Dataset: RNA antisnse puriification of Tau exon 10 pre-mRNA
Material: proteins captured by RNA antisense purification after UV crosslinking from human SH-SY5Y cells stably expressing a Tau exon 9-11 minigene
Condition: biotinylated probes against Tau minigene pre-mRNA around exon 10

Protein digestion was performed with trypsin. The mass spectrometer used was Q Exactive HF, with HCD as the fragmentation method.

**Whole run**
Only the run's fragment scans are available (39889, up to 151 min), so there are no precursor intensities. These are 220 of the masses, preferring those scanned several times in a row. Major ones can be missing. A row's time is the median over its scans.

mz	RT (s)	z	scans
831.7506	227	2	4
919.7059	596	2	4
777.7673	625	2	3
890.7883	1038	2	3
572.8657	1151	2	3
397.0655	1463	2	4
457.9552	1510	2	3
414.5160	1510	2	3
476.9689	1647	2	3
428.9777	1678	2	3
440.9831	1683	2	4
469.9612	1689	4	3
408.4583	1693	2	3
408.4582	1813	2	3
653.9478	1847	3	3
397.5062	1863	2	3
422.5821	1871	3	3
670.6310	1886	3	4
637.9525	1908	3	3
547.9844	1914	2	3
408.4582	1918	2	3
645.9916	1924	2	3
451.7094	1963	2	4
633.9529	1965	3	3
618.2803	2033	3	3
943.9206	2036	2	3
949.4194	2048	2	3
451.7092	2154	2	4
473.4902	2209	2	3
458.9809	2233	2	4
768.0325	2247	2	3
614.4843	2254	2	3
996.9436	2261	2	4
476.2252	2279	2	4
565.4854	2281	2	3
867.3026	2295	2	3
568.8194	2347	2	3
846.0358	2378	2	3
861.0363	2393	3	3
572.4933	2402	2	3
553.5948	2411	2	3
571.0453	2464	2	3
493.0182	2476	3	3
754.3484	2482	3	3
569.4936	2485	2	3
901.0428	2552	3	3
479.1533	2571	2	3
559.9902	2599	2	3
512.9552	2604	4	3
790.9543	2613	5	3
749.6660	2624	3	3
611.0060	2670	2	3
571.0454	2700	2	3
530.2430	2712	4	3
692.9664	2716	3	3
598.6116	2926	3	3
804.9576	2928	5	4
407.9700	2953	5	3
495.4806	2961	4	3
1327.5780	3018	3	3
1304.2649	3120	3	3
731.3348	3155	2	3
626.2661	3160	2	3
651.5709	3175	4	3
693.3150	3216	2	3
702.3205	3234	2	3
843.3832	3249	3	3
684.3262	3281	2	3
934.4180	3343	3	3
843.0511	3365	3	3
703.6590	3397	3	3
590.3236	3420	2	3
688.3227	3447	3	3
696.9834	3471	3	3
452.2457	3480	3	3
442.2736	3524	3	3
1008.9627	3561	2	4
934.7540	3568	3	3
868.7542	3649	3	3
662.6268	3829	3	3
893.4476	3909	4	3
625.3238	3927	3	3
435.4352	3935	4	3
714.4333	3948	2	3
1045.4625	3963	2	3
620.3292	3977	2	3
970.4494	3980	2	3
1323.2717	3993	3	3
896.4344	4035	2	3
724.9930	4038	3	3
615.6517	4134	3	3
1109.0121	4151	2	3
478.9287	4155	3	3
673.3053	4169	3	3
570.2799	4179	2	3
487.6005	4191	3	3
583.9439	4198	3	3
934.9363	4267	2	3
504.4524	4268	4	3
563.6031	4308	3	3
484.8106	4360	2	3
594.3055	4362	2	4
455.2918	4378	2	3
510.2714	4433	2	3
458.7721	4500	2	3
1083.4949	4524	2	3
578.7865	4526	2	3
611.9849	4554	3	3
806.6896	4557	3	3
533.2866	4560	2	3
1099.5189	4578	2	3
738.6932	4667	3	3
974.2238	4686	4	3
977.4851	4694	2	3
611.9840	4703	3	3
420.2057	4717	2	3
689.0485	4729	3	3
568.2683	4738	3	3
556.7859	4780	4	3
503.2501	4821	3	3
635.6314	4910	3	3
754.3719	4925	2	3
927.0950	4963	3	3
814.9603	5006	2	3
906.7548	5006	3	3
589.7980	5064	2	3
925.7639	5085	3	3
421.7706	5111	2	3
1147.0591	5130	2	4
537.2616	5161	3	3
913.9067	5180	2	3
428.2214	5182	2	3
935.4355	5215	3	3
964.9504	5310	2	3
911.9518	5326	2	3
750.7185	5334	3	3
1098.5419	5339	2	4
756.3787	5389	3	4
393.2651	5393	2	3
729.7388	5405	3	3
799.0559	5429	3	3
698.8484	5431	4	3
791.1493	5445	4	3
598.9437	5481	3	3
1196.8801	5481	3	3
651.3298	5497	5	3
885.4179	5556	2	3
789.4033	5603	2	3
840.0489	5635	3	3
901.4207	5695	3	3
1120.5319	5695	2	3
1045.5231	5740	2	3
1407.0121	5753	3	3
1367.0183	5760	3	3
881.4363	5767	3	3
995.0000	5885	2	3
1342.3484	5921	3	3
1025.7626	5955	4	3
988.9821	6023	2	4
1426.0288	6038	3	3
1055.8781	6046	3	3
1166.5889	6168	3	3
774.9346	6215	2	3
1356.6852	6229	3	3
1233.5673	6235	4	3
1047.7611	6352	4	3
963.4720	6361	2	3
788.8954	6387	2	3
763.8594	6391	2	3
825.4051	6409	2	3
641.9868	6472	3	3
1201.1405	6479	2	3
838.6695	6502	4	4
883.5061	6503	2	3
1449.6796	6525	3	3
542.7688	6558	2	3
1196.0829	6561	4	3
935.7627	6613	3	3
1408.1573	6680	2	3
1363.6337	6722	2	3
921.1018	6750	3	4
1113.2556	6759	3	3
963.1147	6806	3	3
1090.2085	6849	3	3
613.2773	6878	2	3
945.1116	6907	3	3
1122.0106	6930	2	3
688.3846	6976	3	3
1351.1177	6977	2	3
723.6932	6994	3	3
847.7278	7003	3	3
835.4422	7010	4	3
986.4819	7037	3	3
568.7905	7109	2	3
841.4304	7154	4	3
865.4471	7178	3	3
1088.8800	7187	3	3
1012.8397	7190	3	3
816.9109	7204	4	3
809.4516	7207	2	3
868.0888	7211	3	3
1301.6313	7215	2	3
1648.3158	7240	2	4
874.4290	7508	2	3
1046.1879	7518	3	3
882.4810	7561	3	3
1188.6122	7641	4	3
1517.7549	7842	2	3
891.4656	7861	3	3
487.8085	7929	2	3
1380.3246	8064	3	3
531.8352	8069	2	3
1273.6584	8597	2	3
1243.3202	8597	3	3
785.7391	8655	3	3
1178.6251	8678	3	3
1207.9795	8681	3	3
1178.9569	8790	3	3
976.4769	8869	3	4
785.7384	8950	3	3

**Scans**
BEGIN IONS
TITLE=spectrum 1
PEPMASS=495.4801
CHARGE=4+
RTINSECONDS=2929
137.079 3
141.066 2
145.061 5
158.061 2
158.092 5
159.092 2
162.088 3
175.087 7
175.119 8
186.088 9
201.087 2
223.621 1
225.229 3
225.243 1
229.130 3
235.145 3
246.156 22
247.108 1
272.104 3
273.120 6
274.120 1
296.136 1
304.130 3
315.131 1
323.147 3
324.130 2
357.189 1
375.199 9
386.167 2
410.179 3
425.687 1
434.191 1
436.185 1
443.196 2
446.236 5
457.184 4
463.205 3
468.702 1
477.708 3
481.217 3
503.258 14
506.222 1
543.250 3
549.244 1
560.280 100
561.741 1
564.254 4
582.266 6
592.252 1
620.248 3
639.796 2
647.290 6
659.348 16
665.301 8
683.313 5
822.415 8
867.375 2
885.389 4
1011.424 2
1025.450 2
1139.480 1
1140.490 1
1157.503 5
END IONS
Interpretation: NAHSATTW[Oxidation]SGQYVGGAEAR [90%]
What each peak is: 175.12 is y1; 246.16 is y2; 375.20 is y3; 446.24 is y4; 223.62 is y4++; 503.26 is y5; 560.28 is y6; 659.35 is y7; 822.42 is y8; 186.09 is b2; 323.15 is b3; 410.18 is b4; 481.22 is b5; 582.27 is b6; 683.31 is b7; 885.39 is b8; 443.20 is b8++; 1157.50 is b11; 867.38 is b17++; 229.13 is y2-NH3; 357.19 is y3-H2O; 543.25 is y6-NH3; 639.80 is y12-H2O++; 463.21 is b5-H2O; 564.25 is b6-H2O; 665.30 is b7-H2O; 434.19 is b8-H2O++; 477.71 is b9-H2O++; 1011.42 is b10-H2O; 506.22 is b10-H2O++; 1139.48 is b11-H2O; 158.09 is a2; 145.06 is int SG; 201.09 is int AE; 273.12 is int SGQ; 296.14 is int AHS; 304.13 is int TW[Oxidation]; 315.13 is int GGAE; 436.19 is int SGQY; 159.09 is immonium W; 1140.49 is b11-H2O iso1

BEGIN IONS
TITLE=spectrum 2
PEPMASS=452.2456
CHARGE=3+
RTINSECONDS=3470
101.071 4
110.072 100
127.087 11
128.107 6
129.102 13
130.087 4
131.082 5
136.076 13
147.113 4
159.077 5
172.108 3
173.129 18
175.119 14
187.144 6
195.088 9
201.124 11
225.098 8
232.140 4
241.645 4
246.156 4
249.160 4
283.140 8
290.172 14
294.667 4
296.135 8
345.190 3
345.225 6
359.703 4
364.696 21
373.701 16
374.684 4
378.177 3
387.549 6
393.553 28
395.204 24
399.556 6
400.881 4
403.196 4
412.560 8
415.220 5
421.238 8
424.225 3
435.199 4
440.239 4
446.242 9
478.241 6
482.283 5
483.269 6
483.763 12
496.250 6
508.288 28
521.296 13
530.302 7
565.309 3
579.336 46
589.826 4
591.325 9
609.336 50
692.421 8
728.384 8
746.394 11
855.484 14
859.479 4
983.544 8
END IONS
Interpretation: TGHSLLHTLYGR [99%]
What each peak is: 175.12 is y1; 232.14 is y2; 395.20 is y3; 508.29 is y4; 859.48 is y7; 530.30 is y9++; 399.56 is y10+++; 159.08 is b2; 296.14 is b3; 496.25 is b5; 609.34 is b6; 746.39 is b7; 373.70 is b7++; 424.23 is b8++; 378.18 is y3-NH3; 421.24 is y7-H2O++; 521.30 is y9-H2O++; 589.83 is y10-H2O++; 478.24 is b5-H2O; 591.33 is b6-H2O; 728.38 is b7-H2O; 364.70 is b7-H2O++; 415.22 is b8-H2O++; 131.08 is a2; 446.24 is precursor-H2O+++; 173.13 is int SL-CO; 195.09 is int GH; 201.12 is int SL; 225.10 is int HS; 110.07 is immonium H; 136.08 is immonium Y

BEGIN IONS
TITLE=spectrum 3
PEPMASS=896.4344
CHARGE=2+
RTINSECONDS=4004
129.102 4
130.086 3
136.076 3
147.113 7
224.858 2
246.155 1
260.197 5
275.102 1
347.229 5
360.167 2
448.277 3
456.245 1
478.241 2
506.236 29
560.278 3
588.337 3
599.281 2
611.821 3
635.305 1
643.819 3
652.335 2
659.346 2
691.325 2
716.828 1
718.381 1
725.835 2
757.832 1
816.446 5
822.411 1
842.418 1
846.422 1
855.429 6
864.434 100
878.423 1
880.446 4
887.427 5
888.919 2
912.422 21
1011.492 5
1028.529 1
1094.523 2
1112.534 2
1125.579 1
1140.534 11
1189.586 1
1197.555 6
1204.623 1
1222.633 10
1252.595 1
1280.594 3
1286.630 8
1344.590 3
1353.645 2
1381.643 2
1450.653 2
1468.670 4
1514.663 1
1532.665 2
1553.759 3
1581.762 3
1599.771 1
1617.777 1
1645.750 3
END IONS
Interpretation: [Acetyl]-SYGRPPPDVEGM[Oxidation]TSLK [99%]
What each peak is: 147.11 is y1; 260.20 is y2; 347.23 is y3; 448.28 is y4; 652.34 is y6; 880.45 is y8; 1189.59 is y11; 1286.63 is y12; 643.82 is y12++; 506.24 is b4; 912.42 is b8; 1011.49 is b9; 1140.53 is b10; 1197.56 is b11; 599.28 is b11++; 1344.59 is b12; 1532.67 is b14; 1645.75 is b15; 129.10 is y1-H2O; 130.09 is y1-NH3; 588.34 is y6-CH4SO; 635.31 is y6-NH3; 816.45 is y8-CH4SO; 1028.53 is y10-CH4SO; 1125.58 is y11-CH4SO; 1222.63 is y12-CH4SO; 611.82 is y12-CH4SO++; 275.10 is b2-H2O; 1280.59 is b12-CH4SO; 1381.64 is b13-CH4SO; 1468.67 is b14-CH4SO; 1514.66 is b14-H2O; 757.83 is b14-H2O++; 1581.76 is b15-CH4SO; 478.24 is a4; 1112.53 is a10; 864.43 is precursor-CH4SO++; 887.43 is precursor-H2O++; 136.08 is immonium Y

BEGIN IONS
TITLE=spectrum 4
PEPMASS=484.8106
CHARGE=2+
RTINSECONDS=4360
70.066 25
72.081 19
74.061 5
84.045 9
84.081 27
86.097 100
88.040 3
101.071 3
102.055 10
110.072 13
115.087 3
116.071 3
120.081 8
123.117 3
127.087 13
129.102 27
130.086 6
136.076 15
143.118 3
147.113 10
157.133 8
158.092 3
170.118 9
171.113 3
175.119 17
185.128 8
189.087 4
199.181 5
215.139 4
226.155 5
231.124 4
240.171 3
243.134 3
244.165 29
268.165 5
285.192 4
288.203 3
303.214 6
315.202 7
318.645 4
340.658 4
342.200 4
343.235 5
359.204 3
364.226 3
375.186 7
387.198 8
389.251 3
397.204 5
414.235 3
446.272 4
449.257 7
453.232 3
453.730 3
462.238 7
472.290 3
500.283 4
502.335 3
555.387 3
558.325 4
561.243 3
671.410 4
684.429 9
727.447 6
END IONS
Interpretation: LK[Carbamyl]ELVVPK [70%]; else [Carbamyl]-LKELVVPK [20%]
What each peak is, assuming the first: 147.11 is y1; 244.17 is y2; 343.24 is y3; 555.39 is y5; 684.43 is y6; 285.19 is b2; 414.24 is b3; 129.10 is y1-H2O; 130.09 is y1-NH3; 226.16 is y2-H2O; 268.17 is b2-NH3; 397.20 is b3-NH3; 215.14 is int EL-CO; 243.13 is int EL; 342.20 is int ELV; 70.07 is immonium P; 72.08 is immonium V; 84.05 is immonium E-H2O; 84.08 is immonium K-NH3; 86.10 is immonium L/I; 102.06 is immonium E

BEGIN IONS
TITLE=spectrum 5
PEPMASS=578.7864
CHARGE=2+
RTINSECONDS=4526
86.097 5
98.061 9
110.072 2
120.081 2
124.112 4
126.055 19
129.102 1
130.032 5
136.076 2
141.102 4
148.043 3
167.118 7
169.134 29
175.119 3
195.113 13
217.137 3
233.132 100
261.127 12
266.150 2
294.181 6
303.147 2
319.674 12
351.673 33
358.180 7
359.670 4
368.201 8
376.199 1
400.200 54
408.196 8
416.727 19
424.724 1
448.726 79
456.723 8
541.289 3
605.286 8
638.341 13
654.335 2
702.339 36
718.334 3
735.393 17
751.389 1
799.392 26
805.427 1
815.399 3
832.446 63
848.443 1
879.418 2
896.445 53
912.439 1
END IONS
Interpretation: M[Oxidation]LPPPPM[Oxidation]WR [99%]
What each peak is: 175.12 is y1; 605.29 is y4; 303.15 is y4++; 702.34 is y5; 351.67 is y5++; 799.39 is y6; 400.20 is y6++; 896.45 is y7; 448.73 is y7++; 261.13 is b2; 358.18 is b3; 541.29 is y4-CH4SO; 638.34 is y5-CH4SO; 319.67 is y5-CH4SO++; 735.39 is y6-CH4SO; 368.20 is y6-CH4SO++; 832.45 is y7-CH4SO; 879.42 is y7-NH3; 416.73 is y7-CH4SO++; 294.18 is b3-CH4SO; 233.13 is a2; 167.12 is int PP-CO; 195.11 is int PP; 86.10 is immonium L/I

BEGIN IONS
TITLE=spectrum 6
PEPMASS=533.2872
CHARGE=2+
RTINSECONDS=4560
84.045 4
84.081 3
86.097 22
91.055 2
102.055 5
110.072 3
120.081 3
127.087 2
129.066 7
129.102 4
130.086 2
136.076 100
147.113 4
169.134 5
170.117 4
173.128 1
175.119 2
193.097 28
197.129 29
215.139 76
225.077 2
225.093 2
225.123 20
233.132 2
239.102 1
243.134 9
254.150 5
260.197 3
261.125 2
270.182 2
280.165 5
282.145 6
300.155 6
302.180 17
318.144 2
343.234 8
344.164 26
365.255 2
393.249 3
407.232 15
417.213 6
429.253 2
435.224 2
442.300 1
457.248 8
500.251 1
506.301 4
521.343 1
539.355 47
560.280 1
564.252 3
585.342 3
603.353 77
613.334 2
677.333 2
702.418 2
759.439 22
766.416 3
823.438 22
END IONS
Interpretation: EIGYPVM[Oxidation]IK [99%]
What each peak is: 147.11 is y1; 260.20 is y2; 407.23 is y3; 506.30 is y4; 603.35 is y5; 302.18 is y5++; 766.42 is y6; 823.44 is y7; 243.13 is b2; 300.16 is b3; 129.10 is y1-H2O; 130.09 is y1-NH3; 343.23 is y3-CH4SO; 442.30 is y4-CH4SO; 539.36 is y5-CH4SO; 270.18 is y5-CH4SO++; 702.42 is y6-CH4SO; 759.44 is y7-CH4SO; 225.12 is b2-H2O; 282.15 is b3-H2O; 102.06 is a1; 215.14 is a2; 169.13 is int PV-CO; 197.13 is int PV; 261.13 is int YP; 318.14 is int GYP; 344.16 is int PVM[Oxidation]; 417.21 is int GYPV; 457.25 is int PVM[Oxidation]I; 84.05 is immonium E-H2O; 84.08 is immonium K-NH3; 86.10 is immonium L/I; 136.08 is immonium Y

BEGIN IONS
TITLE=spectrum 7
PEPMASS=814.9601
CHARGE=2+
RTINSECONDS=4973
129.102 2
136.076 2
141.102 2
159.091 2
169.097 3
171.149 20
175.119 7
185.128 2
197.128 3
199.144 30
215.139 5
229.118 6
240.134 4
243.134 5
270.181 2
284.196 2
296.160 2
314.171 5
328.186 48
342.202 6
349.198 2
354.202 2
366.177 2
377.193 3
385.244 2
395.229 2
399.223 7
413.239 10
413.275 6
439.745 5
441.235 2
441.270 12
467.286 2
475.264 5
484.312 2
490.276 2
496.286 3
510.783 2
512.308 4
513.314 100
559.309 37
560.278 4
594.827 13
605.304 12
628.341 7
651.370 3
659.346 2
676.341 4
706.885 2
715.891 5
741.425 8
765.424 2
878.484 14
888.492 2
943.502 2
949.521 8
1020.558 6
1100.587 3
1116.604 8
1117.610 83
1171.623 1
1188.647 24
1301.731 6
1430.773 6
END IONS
Interpretation: VVEIAPAAHLDPQLR [99%]
What each peak is: 175.12 is y1; 513.31 is y4; 628.34 is y5; 741.43 is y6; 878.48 is y7; 439.75 is y7++; 949.52 is y8; 475.26 is y8++; 1020.56 is y9; 510.78 is y9++; 1117.61 is y10; 559.31 is y10++; 1188.65 is y11; 594.83 is y11++; 1301.73 is y12; 651.37 is y12++; 1430.77 is y13; 715.89 is y13++; 765.42 is y14++; 199.14 is b2; 328.19 is b3; 441.27 is b4; 512.31 is b5; 888.49 is b9; 1116.60 is b11; 496.29 is y4-NH3; 1100.59 is y10-NH3; 1171.62 is y11-NH3; 706.89 is y13-H2O++; 171.15 is a2; 413.28 is a4; 484.31 is a5; 141.10 is int AP-CO; 169.10 is int AP; 185.13 is int IA; 215.14 is int EI-CO; 229.12 is int VE; 240.13 is int APA; 243.13 is int EI; 296.16 is int EIA-H2O; 314.17 is int EIA; 342.20 is int VEI; 366.18 is int HLD; 377.19 is int PAAH; 413.24 is int VEIA; 490.28 is int PAAHL; 605.30 is int PAAHLD

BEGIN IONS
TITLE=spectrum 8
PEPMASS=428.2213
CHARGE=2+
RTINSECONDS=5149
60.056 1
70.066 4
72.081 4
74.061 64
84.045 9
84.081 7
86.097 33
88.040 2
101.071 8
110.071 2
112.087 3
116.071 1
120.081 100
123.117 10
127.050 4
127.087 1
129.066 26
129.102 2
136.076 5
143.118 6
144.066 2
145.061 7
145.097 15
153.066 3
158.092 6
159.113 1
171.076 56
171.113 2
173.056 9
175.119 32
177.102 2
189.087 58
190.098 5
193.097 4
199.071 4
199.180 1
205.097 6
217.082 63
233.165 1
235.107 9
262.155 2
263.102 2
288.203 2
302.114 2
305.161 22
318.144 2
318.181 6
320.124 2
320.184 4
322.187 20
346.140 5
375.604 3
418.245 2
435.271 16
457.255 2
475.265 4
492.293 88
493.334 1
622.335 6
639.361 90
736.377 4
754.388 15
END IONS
Interpretation: TDFGIFR [99%]
What each peak is: 175.12 is y1; 322.19 is y2; 435.27 is y3; 492.29 is y4; 639.36 is y5; 320.18 is y5++; 754.39 is y6; 217.08 is b2; 158.09 is y1-NH3; 305.16 is y2-NH3; 418.25 is y3-NH3; 475.27 is y4-NH3; 622.34 is y5-NH3; 736.38 is y6-H2O; 199.07 is b2-H2O; 346.14 is b3-H2O; 74.06 is a1; 189.09 is a2; 143.12 is int GI-CO; 171.11 is int GI; 177.10 is int FG-CO; 205.10 is int FG; 235.11 is int DF-CO; 263.10 is int DF; 318.18 is int FGI; 320.12 is int DFG; 86.10 is immonium L/I; 88.04 is immonium D; 112.09 is immonium R-NH3; 120.08 is immonium F

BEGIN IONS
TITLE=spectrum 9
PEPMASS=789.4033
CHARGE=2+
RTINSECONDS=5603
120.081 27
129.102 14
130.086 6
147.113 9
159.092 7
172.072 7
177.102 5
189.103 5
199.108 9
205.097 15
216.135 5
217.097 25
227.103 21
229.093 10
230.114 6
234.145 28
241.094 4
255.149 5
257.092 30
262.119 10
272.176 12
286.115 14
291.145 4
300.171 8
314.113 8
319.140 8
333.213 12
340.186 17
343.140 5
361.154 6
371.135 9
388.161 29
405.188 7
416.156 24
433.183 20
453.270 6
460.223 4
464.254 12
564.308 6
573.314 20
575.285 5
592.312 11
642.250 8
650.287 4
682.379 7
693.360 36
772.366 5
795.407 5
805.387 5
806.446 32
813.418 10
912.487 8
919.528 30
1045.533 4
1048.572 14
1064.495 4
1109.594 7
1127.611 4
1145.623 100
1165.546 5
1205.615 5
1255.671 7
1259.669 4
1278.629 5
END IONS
Interpretation: FGGGNPELLTQMVSK [99%]
What each peak is: 147.11 is y1; 234.15 is y2; 333.21 is y3; 464.25 is y4; 592.31 is y5; 693.36 is y6; 806.45 is y7; 919.53 is y8; 1048.57 is y9; 1145.62 is y10; 573.31 is y10++; 1259.67 is y11; 205.10 is b2; 262.12 is b3; 319.14 is b4; 433.18 is b5; 772.37 is b8; 129.10 is y1-H2O; 130.09 is y1-NH3; 216.14 is y2-H2O; 575.29 is y5-NH3; 1127.61 is y10-H2O; 564.31 is y10-H2O++; 416.16 is b5-NH3; 642.25 is b7-NH3; 177.10 is a2; 291.15 is a4; 405.19 is a5; 172.07 is int GN; 199.11 is int PE-CO; 227.10 is int PE; 229.09 is int GGN; 230.11 is int TQ; 286.12 is int GGGN; 340.19 is int PEL; 361.15 is int TQM; 453.27 is int PELL; 460.22 is int TQMV; 682.38 is int PELLTQ; 120.08 is immonium F

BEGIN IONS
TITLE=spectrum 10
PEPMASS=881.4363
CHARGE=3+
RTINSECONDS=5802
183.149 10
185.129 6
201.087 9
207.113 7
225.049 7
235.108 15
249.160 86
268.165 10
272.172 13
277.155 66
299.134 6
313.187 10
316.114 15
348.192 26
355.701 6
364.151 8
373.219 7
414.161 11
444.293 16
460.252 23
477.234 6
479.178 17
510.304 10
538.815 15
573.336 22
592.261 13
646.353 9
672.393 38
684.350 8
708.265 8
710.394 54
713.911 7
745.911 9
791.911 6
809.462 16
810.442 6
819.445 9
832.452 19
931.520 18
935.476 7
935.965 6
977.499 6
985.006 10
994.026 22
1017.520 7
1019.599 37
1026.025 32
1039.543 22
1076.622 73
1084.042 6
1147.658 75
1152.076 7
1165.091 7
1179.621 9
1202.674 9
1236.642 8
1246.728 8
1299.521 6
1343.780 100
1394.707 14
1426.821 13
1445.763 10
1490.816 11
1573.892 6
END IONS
Interpretation: IYAEDPSNN[Deamidated]FM[Oxidation]PVAGPLVHLSTPR [50%]; else IYAEDPSN[Deamidated]NFM[Oxidation]PVAGPLVHLSTPR [45%]
What each peak is, assuming the first: 272.17 is y2; 373.22 is y3; 460.25 is y4; 573.34 is y5; 710.39 is y6; 355.70 is y6++; 809.46 is y7; 1019.60 is y9; 510.30 is y9++; 1076.62 is y10; 538.82 is y10++; 1147.66 is y11; 1246.73 is y12; 1343.78 is y13; 672.39 is y13++; 1490.82 is y14; 745.91 is y14++; 819.45 is y15++; 977.50 is y18++; 1026.03 is y19++; 277.16 is b2; 348.19 is b3; 477.23 is b4; 592.26 is b5; 1299.52 is b11; 1426.82 is y14-CH4SO; 713.91 is y14-CH4SO++; 1573.89 is y15-CH4SO; 810.44 is y15-H2O++; 994.03 is y19-CH4SO++; 249.16 is a2; 201.09 is int AE; 207.11 is int YA-CO; 235.11 is int YA; 268.17 is int PVA; 299.13 is int PSN; 316.11 is int AED; 364.15 is int YAE; 414.16 is int DPSN; 479.18 is int YAED; 708.27 is int PSNN[Deamidated]FM[Oxidation]

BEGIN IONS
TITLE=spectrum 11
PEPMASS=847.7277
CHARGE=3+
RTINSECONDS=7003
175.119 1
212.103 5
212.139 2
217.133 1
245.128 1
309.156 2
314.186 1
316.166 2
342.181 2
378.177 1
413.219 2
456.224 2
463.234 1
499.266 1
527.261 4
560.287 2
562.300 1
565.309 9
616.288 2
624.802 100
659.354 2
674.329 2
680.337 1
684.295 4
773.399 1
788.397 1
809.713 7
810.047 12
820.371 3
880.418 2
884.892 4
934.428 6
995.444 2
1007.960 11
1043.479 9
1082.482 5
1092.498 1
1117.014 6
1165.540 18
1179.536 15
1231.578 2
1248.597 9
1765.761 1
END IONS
Interpretation: GGPPFAFVEFEDPRDAEDAVYGR [99%]
What each peak is: 175.12 is y1; 565.31 is y5; 680.34 is y6; 880.42 is y8; 995.44 is y9; 1248.60 is y11; 624.80 is y11++; 820.37 is y14++; 884.89 is y15++; 934.43 is y16++; 1007.96 is y17++; 1043.48 is y18++; 1117.01 is y19++; 1165.54 is y20++; 809.71 is y21+++; 212.10 is b3; 309.16 is b4; 456.22 is b5; 527.26 is b6; 674.33 is b7; 773.40 is b8; 378.18 is y3-NH3; 1231.58 is y11-NH3; 616.29 is y11-NH3++; 499.27 is a6; 217.13 is int PF-CO; 245.13 is int PF; 316.17 is int PFA; 342.18 is int PPF; 413.22 is int PPFA; 463.23 is int PFAF; 560.29 is int PPFAF; 562.30 is int PFAFV; 659.35 is int PPFAFV; 684.30 is int PRDAED; 810.05 is y21+++ iso1

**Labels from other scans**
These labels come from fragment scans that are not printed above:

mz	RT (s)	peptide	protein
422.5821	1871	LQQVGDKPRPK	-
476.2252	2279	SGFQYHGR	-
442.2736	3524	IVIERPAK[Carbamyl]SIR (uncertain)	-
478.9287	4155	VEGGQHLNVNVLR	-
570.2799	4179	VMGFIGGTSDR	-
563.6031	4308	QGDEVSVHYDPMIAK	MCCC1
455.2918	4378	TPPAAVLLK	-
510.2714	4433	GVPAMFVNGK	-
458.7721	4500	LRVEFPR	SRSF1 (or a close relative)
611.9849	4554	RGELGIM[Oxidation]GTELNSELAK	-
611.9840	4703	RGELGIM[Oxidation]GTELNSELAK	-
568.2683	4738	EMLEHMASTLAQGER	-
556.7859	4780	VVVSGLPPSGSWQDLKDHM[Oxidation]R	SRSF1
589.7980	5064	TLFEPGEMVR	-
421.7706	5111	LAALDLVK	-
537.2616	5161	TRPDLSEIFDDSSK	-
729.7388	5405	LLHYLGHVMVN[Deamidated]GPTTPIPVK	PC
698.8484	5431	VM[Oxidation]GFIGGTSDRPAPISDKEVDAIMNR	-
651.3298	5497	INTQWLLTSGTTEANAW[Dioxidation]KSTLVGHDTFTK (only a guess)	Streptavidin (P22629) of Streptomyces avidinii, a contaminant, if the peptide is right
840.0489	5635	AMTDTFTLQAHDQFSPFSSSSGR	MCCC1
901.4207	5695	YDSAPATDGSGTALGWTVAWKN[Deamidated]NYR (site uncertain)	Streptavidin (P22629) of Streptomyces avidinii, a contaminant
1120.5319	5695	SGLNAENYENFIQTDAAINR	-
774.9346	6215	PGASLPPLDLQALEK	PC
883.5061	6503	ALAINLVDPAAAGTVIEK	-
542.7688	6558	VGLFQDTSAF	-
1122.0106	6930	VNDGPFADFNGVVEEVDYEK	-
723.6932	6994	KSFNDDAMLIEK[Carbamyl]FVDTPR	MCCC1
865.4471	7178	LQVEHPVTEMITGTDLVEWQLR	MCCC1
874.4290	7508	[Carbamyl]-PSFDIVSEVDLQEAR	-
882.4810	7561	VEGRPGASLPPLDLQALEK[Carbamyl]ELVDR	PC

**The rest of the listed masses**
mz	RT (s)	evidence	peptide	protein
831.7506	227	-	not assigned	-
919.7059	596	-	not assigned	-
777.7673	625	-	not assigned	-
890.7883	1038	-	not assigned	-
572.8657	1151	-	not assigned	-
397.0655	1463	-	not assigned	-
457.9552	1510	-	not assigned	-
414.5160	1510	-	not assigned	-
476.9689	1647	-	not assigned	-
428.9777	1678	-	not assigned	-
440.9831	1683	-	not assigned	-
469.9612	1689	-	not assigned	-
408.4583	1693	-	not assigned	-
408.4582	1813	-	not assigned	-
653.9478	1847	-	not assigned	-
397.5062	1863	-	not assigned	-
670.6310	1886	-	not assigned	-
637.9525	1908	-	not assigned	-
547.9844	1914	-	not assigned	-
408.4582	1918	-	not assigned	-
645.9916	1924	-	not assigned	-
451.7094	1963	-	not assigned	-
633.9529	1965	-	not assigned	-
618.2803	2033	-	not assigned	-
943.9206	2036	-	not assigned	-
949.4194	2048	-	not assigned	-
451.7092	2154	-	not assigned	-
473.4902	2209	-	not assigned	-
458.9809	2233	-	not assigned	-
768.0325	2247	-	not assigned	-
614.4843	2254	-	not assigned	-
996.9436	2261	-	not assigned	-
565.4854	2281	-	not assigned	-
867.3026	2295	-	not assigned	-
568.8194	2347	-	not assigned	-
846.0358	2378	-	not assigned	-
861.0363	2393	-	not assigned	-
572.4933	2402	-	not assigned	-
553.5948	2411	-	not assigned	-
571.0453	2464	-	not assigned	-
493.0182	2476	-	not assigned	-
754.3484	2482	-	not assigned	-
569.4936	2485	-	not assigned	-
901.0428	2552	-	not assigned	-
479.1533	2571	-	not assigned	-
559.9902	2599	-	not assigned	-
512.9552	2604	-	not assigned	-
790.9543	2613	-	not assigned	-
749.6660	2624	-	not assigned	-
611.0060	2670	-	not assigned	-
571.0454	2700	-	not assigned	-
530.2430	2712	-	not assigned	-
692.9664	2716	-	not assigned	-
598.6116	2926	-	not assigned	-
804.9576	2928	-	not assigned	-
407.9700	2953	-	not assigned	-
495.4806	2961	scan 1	NAHSATTW[Oxidation]SGQYVGGAEAR	Streptavidin (P22629) of Streptomyces avidinii, a contaminant
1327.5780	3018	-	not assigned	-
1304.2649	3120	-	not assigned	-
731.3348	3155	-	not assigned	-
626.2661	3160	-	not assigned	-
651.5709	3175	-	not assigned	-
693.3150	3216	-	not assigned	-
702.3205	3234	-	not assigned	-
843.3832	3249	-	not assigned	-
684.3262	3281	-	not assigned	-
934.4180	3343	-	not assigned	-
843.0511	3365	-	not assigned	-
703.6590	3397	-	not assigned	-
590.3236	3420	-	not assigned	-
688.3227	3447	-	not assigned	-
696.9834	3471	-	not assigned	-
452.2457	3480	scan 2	TGHSLLHTLYGR	SDHA
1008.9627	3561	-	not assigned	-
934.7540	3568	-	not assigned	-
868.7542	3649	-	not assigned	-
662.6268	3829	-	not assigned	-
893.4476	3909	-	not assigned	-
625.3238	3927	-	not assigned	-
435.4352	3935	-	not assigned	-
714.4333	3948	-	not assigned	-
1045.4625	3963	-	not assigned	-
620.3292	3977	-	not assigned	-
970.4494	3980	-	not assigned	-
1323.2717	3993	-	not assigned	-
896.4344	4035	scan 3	[Acetyl]-SYGRPPPDVEGM[Oxidation]TSLK	SRSF2
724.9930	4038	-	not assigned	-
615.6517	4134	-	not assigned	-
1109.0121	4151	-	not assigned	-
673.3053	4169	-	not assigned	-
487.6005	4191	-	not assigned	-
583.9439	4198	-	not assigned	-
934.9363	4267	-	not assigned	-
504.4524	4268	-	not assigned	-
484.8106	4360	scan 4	LK[Carbamyl]ELVVPK (site uncertain)	LONP1
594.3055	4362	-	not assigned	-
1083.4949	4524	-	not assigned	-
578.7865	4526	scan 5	M[Oxidation]LPPPPM[Oxidation]WR	RNPS1
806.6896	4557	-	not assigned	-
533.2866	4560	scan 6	EIGYPVM[Oxidation]IK	PCCA
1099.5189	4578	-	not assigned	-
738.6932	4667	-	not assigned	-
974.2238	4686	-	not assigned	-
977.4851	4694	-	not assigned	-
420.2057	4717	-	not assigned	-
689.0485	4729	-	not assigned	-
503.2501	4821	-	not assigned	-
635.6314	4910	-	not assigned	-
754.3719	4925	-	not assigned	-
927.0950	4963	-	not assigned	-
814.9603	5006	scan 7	VVEIAPAAHLDPQLR	PC
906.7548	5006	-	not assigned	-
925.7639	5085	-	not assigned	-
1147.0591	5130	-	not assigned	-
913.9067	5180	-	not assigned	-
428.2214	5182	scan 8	TDFGIFR	MCCC2
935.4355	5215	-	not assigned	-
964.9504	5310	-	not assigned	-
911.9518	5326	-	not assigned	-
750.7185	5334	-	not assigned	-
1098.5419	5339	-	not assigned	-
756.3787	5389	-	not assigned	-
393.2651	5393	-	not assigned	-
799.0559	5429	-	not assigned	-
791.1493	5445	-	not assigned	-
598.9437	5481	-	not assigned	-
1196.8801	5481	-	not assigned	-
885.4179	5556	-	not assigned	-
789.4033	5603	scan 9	FGGGNPELLTQMVSK	HADHA
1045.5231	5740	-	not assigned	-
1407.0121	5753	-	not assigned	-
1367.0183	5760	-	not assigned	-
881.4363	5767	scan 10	IYAEDPSNN[Deamidated]FM[Oxidation]PVAGPLVHLSTPR (site uncertain)	MCCC1
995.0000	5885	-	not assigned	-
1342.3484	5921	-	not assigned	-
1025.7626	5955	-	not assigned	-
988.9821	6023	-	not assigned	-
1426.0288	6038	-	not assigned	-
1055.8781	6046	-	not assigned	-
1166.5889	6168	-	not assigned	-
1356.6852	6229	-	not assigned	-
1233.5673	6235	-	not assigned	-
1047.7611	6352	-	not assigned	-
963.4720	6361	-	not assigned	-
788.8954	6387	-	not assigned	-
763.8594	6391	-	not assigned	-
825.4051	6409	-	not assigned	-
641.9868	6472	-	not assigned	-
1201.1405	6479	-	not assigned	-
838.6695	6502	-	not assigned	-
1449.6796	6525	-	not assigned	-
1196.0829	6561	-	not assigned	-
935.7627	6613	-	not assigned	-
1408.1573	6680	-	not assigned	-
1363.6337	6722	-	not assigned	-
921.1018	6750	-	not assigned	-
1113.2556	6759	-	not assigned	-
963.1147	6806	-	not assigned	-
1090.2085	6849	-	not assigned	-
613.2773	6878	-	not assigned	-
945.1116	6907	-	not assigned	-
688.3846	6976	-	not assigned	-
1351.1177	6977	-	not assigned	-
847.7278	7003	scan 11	GGPPFAFVEFEDPRDAEDAVYGR	SRSF1
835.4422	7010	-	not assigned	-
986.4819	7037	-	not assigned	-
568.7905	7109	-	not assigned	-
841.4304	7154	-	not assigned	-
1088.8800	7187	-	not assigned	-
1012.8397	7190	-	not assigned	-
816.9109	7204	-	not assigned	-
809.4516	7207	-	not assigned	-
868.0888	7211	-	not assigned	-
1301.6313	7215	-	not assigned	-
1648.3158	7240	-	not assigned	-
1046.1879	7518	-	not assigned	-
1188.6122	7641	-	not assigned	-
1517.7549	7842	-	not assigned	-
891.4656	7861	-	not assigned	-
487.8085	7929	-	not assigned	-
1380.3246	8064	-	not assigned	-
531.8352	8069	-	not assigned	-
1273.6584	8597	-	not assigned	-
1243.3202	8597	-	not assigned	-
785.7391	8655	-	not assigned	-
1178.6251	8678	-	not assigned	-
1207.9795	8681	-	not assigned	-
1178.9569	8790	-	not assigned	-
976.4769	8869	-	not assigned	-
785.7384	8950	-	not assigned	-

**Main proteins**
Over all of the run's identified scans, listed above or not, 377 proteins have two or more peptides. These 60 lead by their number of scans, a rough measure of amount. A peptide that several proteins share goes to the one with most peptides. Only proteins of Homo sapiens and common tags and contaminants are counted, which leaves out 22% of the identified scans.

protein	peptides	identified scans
Streptavidin (P22629, Streptomyces avidinii), a common contaminant	90	2277
Pyruvate carboxylase, mitochondrial (PC, P11498)	93	404
Methylcrotonoyl-CoA carboxylase subunit alpha, mitochondrial (MCCC1, Q96RQ3)	51	218
Trypsin (P00761, Sus scrofa), a common contaminant	27	208
Propionyl-CoA carboxylase alpha chain, mitochondrial (PCCA, P05165)	45	133
60 kDa heat shock protein, mitochondrial (HSPD1, P10809)	31	101
Acetyl-CoA carboxylase 1 (ACACA, Q13085)	58	87
Keratin, type II cytoskeletal 1 (KRT1, P04264), a common contaminant	26	47
Leucine-rich PPR motif-containing protein, mitochondrial (LRPPRC, P42704)	30	43
Serine/arginine-rich splicing factor 1 (SRSF1, Q07955)	9	42
Methylcrotonoyl-CoA carboxylase beta chain, mitochondrial (MCCC2, Q9HCC0)	17	38
Elongation factor Tu, mitochondrial (TUFM, P49411)	16	36
ATP synthase F(1) complex subunit beta, mitochondrial (ATP5F1B, P06576)	17	35
Stress-70 protein, mitochondrial (HSPA9, P38646)	17	32
Actin, cytoplasmic 2 (ACTG1, P63261) (or a close relative)	15	32
RNA-binding protein with serine-rich domain 1 (RNPS1, Q15287)	7	32
Keratin, type I cytoskeletal 10 (KRT10, P13645), a common contaminant	13	31
Isoleucine--tRNA ligase, mitochondrial (IARS2, Q9NSE4)	17	29
Keratin, type I cytoskeletal 9 (KRT9, P35527), a common contaminant	12	29
Histone H4 (H4C1, P62805)	9	29
Propionyl-CoA carboxylase beta chain, mitochondrial (PCCB, P05166)	13	26
Trifunctional enzyme subunit alpha, mitochondrial (HADHA, P40939)	20	24
ATP synthase F(1) complex subunit alpha, mitochondrial (ATP5F1A, P25705)	15	22
Heat shock protein 75 kDa, mitochondrial (TRAP1, Q12931)	14	22
5'-nucleotidase domain-containing protein 2 (NT5DC2, Q9H857)	13	21
Tubulin alpha-1B chain (TUBA1B, P68363) (or a close relative)	13	21
Serine/arginine-rich splicing factor 7 (SRSF7, Q16629)	7	21
ADP/ATP translocase 2 (SLC25A5, P05141)	11	20
Lon protease homolog, mitochondrial (LONP1, P36776)	16	19
Delta-1-pyrroline-5-carboxylate synthase (ALDH18A1, P54886)	13	18
Tubulin beta chain (TUBB, P07437)	10	18
Solute carrier family 25 member 3 (SLC25A3, Q00325)	6	18
Bifunctional ligase/repressor BirA (birA, P06709, Escherichia coli), a common contaminant	10	17
Clathrin heavy chain 1 (CLTC, Q00610)	14	16
Neutral alpha-glucosidase AB (GANAB, Q14697)	12	16
Keratin, type II cytoskeletal 2 epidermal (KRT2, P35908), a common contaminant	11	16
Lysozyme C (LYZ, P00698, Gallus gallus), a common contaminant	6	16
Heat shock cognate 71 kDa protein (HSPA8, P11142)	13	15
FACT complex subunit SSRP1 (SSRP1, Q08945)	11	15
10 kDa heat shock protein, mitochondrial (HSPE1, P61604)	10	15
NADPH:adrenodoxin oxidoreductase, mitochondrial (FDXR, P22570)	13	14
Heat shock protein HSP 90-beta (HSP90AB1, P08238)	10	14
Malate dehydrogenase, mitochondrial (MDH2, P40926)	9	14
Histone H2B type 1-D (H2BC5, P58876) (or a close relative)	7	14
Thioredoxin-dependent peroxide reductase, mitochondrial (PRDX3, P30048)	4	14
Pyrroline-5-carboxylate reductase 1, mitochondrial (PYCR1, P32322)	9	13
NAD(P) transhydrogenase, mitochondrial (NNT, Q13423)	11	12
RNA-binding protein 39 (RBM39, Q14498)	9	12
3-ketoacyl-CoA thiolase, mitochondrial (ACAA2, P42765)	8	12
Dolichyl-diphosphooligosaccharide--protein glycosyltransferase subunit 2 (RPN2, P04844)	8	12
Pyruvate kinase PKM (PKM, P14618)	8	12
Heterogeneous nuclear ribonucleoproteins A2/B1 (HNRNPA2B1, P22626)	6	12
Serine/arginine repetitive matrix protein 2 (SRRM2, Q9UQ35)	9	11
Glutaminase kidney isoform, mitochondrial (GLS, O94925)	9	11
Aspartate--tRNA ligase, mitochondrial (DARS2, Q6PI48)	9	11
Small ribosomal subunit protein uS3 (RPS3, P23396)	9	11
Serine hydroxymethyltransferase, mitochondrial (SHMT2, P34897)	8	11
Glutamate dehydrogenase 1, mitochondrial (GLUD1, P00367)	7	11
3-hydroxyacyl-CoA dehydrogenase type-2 (HSD17B10, Q99714)	6	11
Serine/arginine-rich splicing factor 3 (SRSF3, P84103)	4	11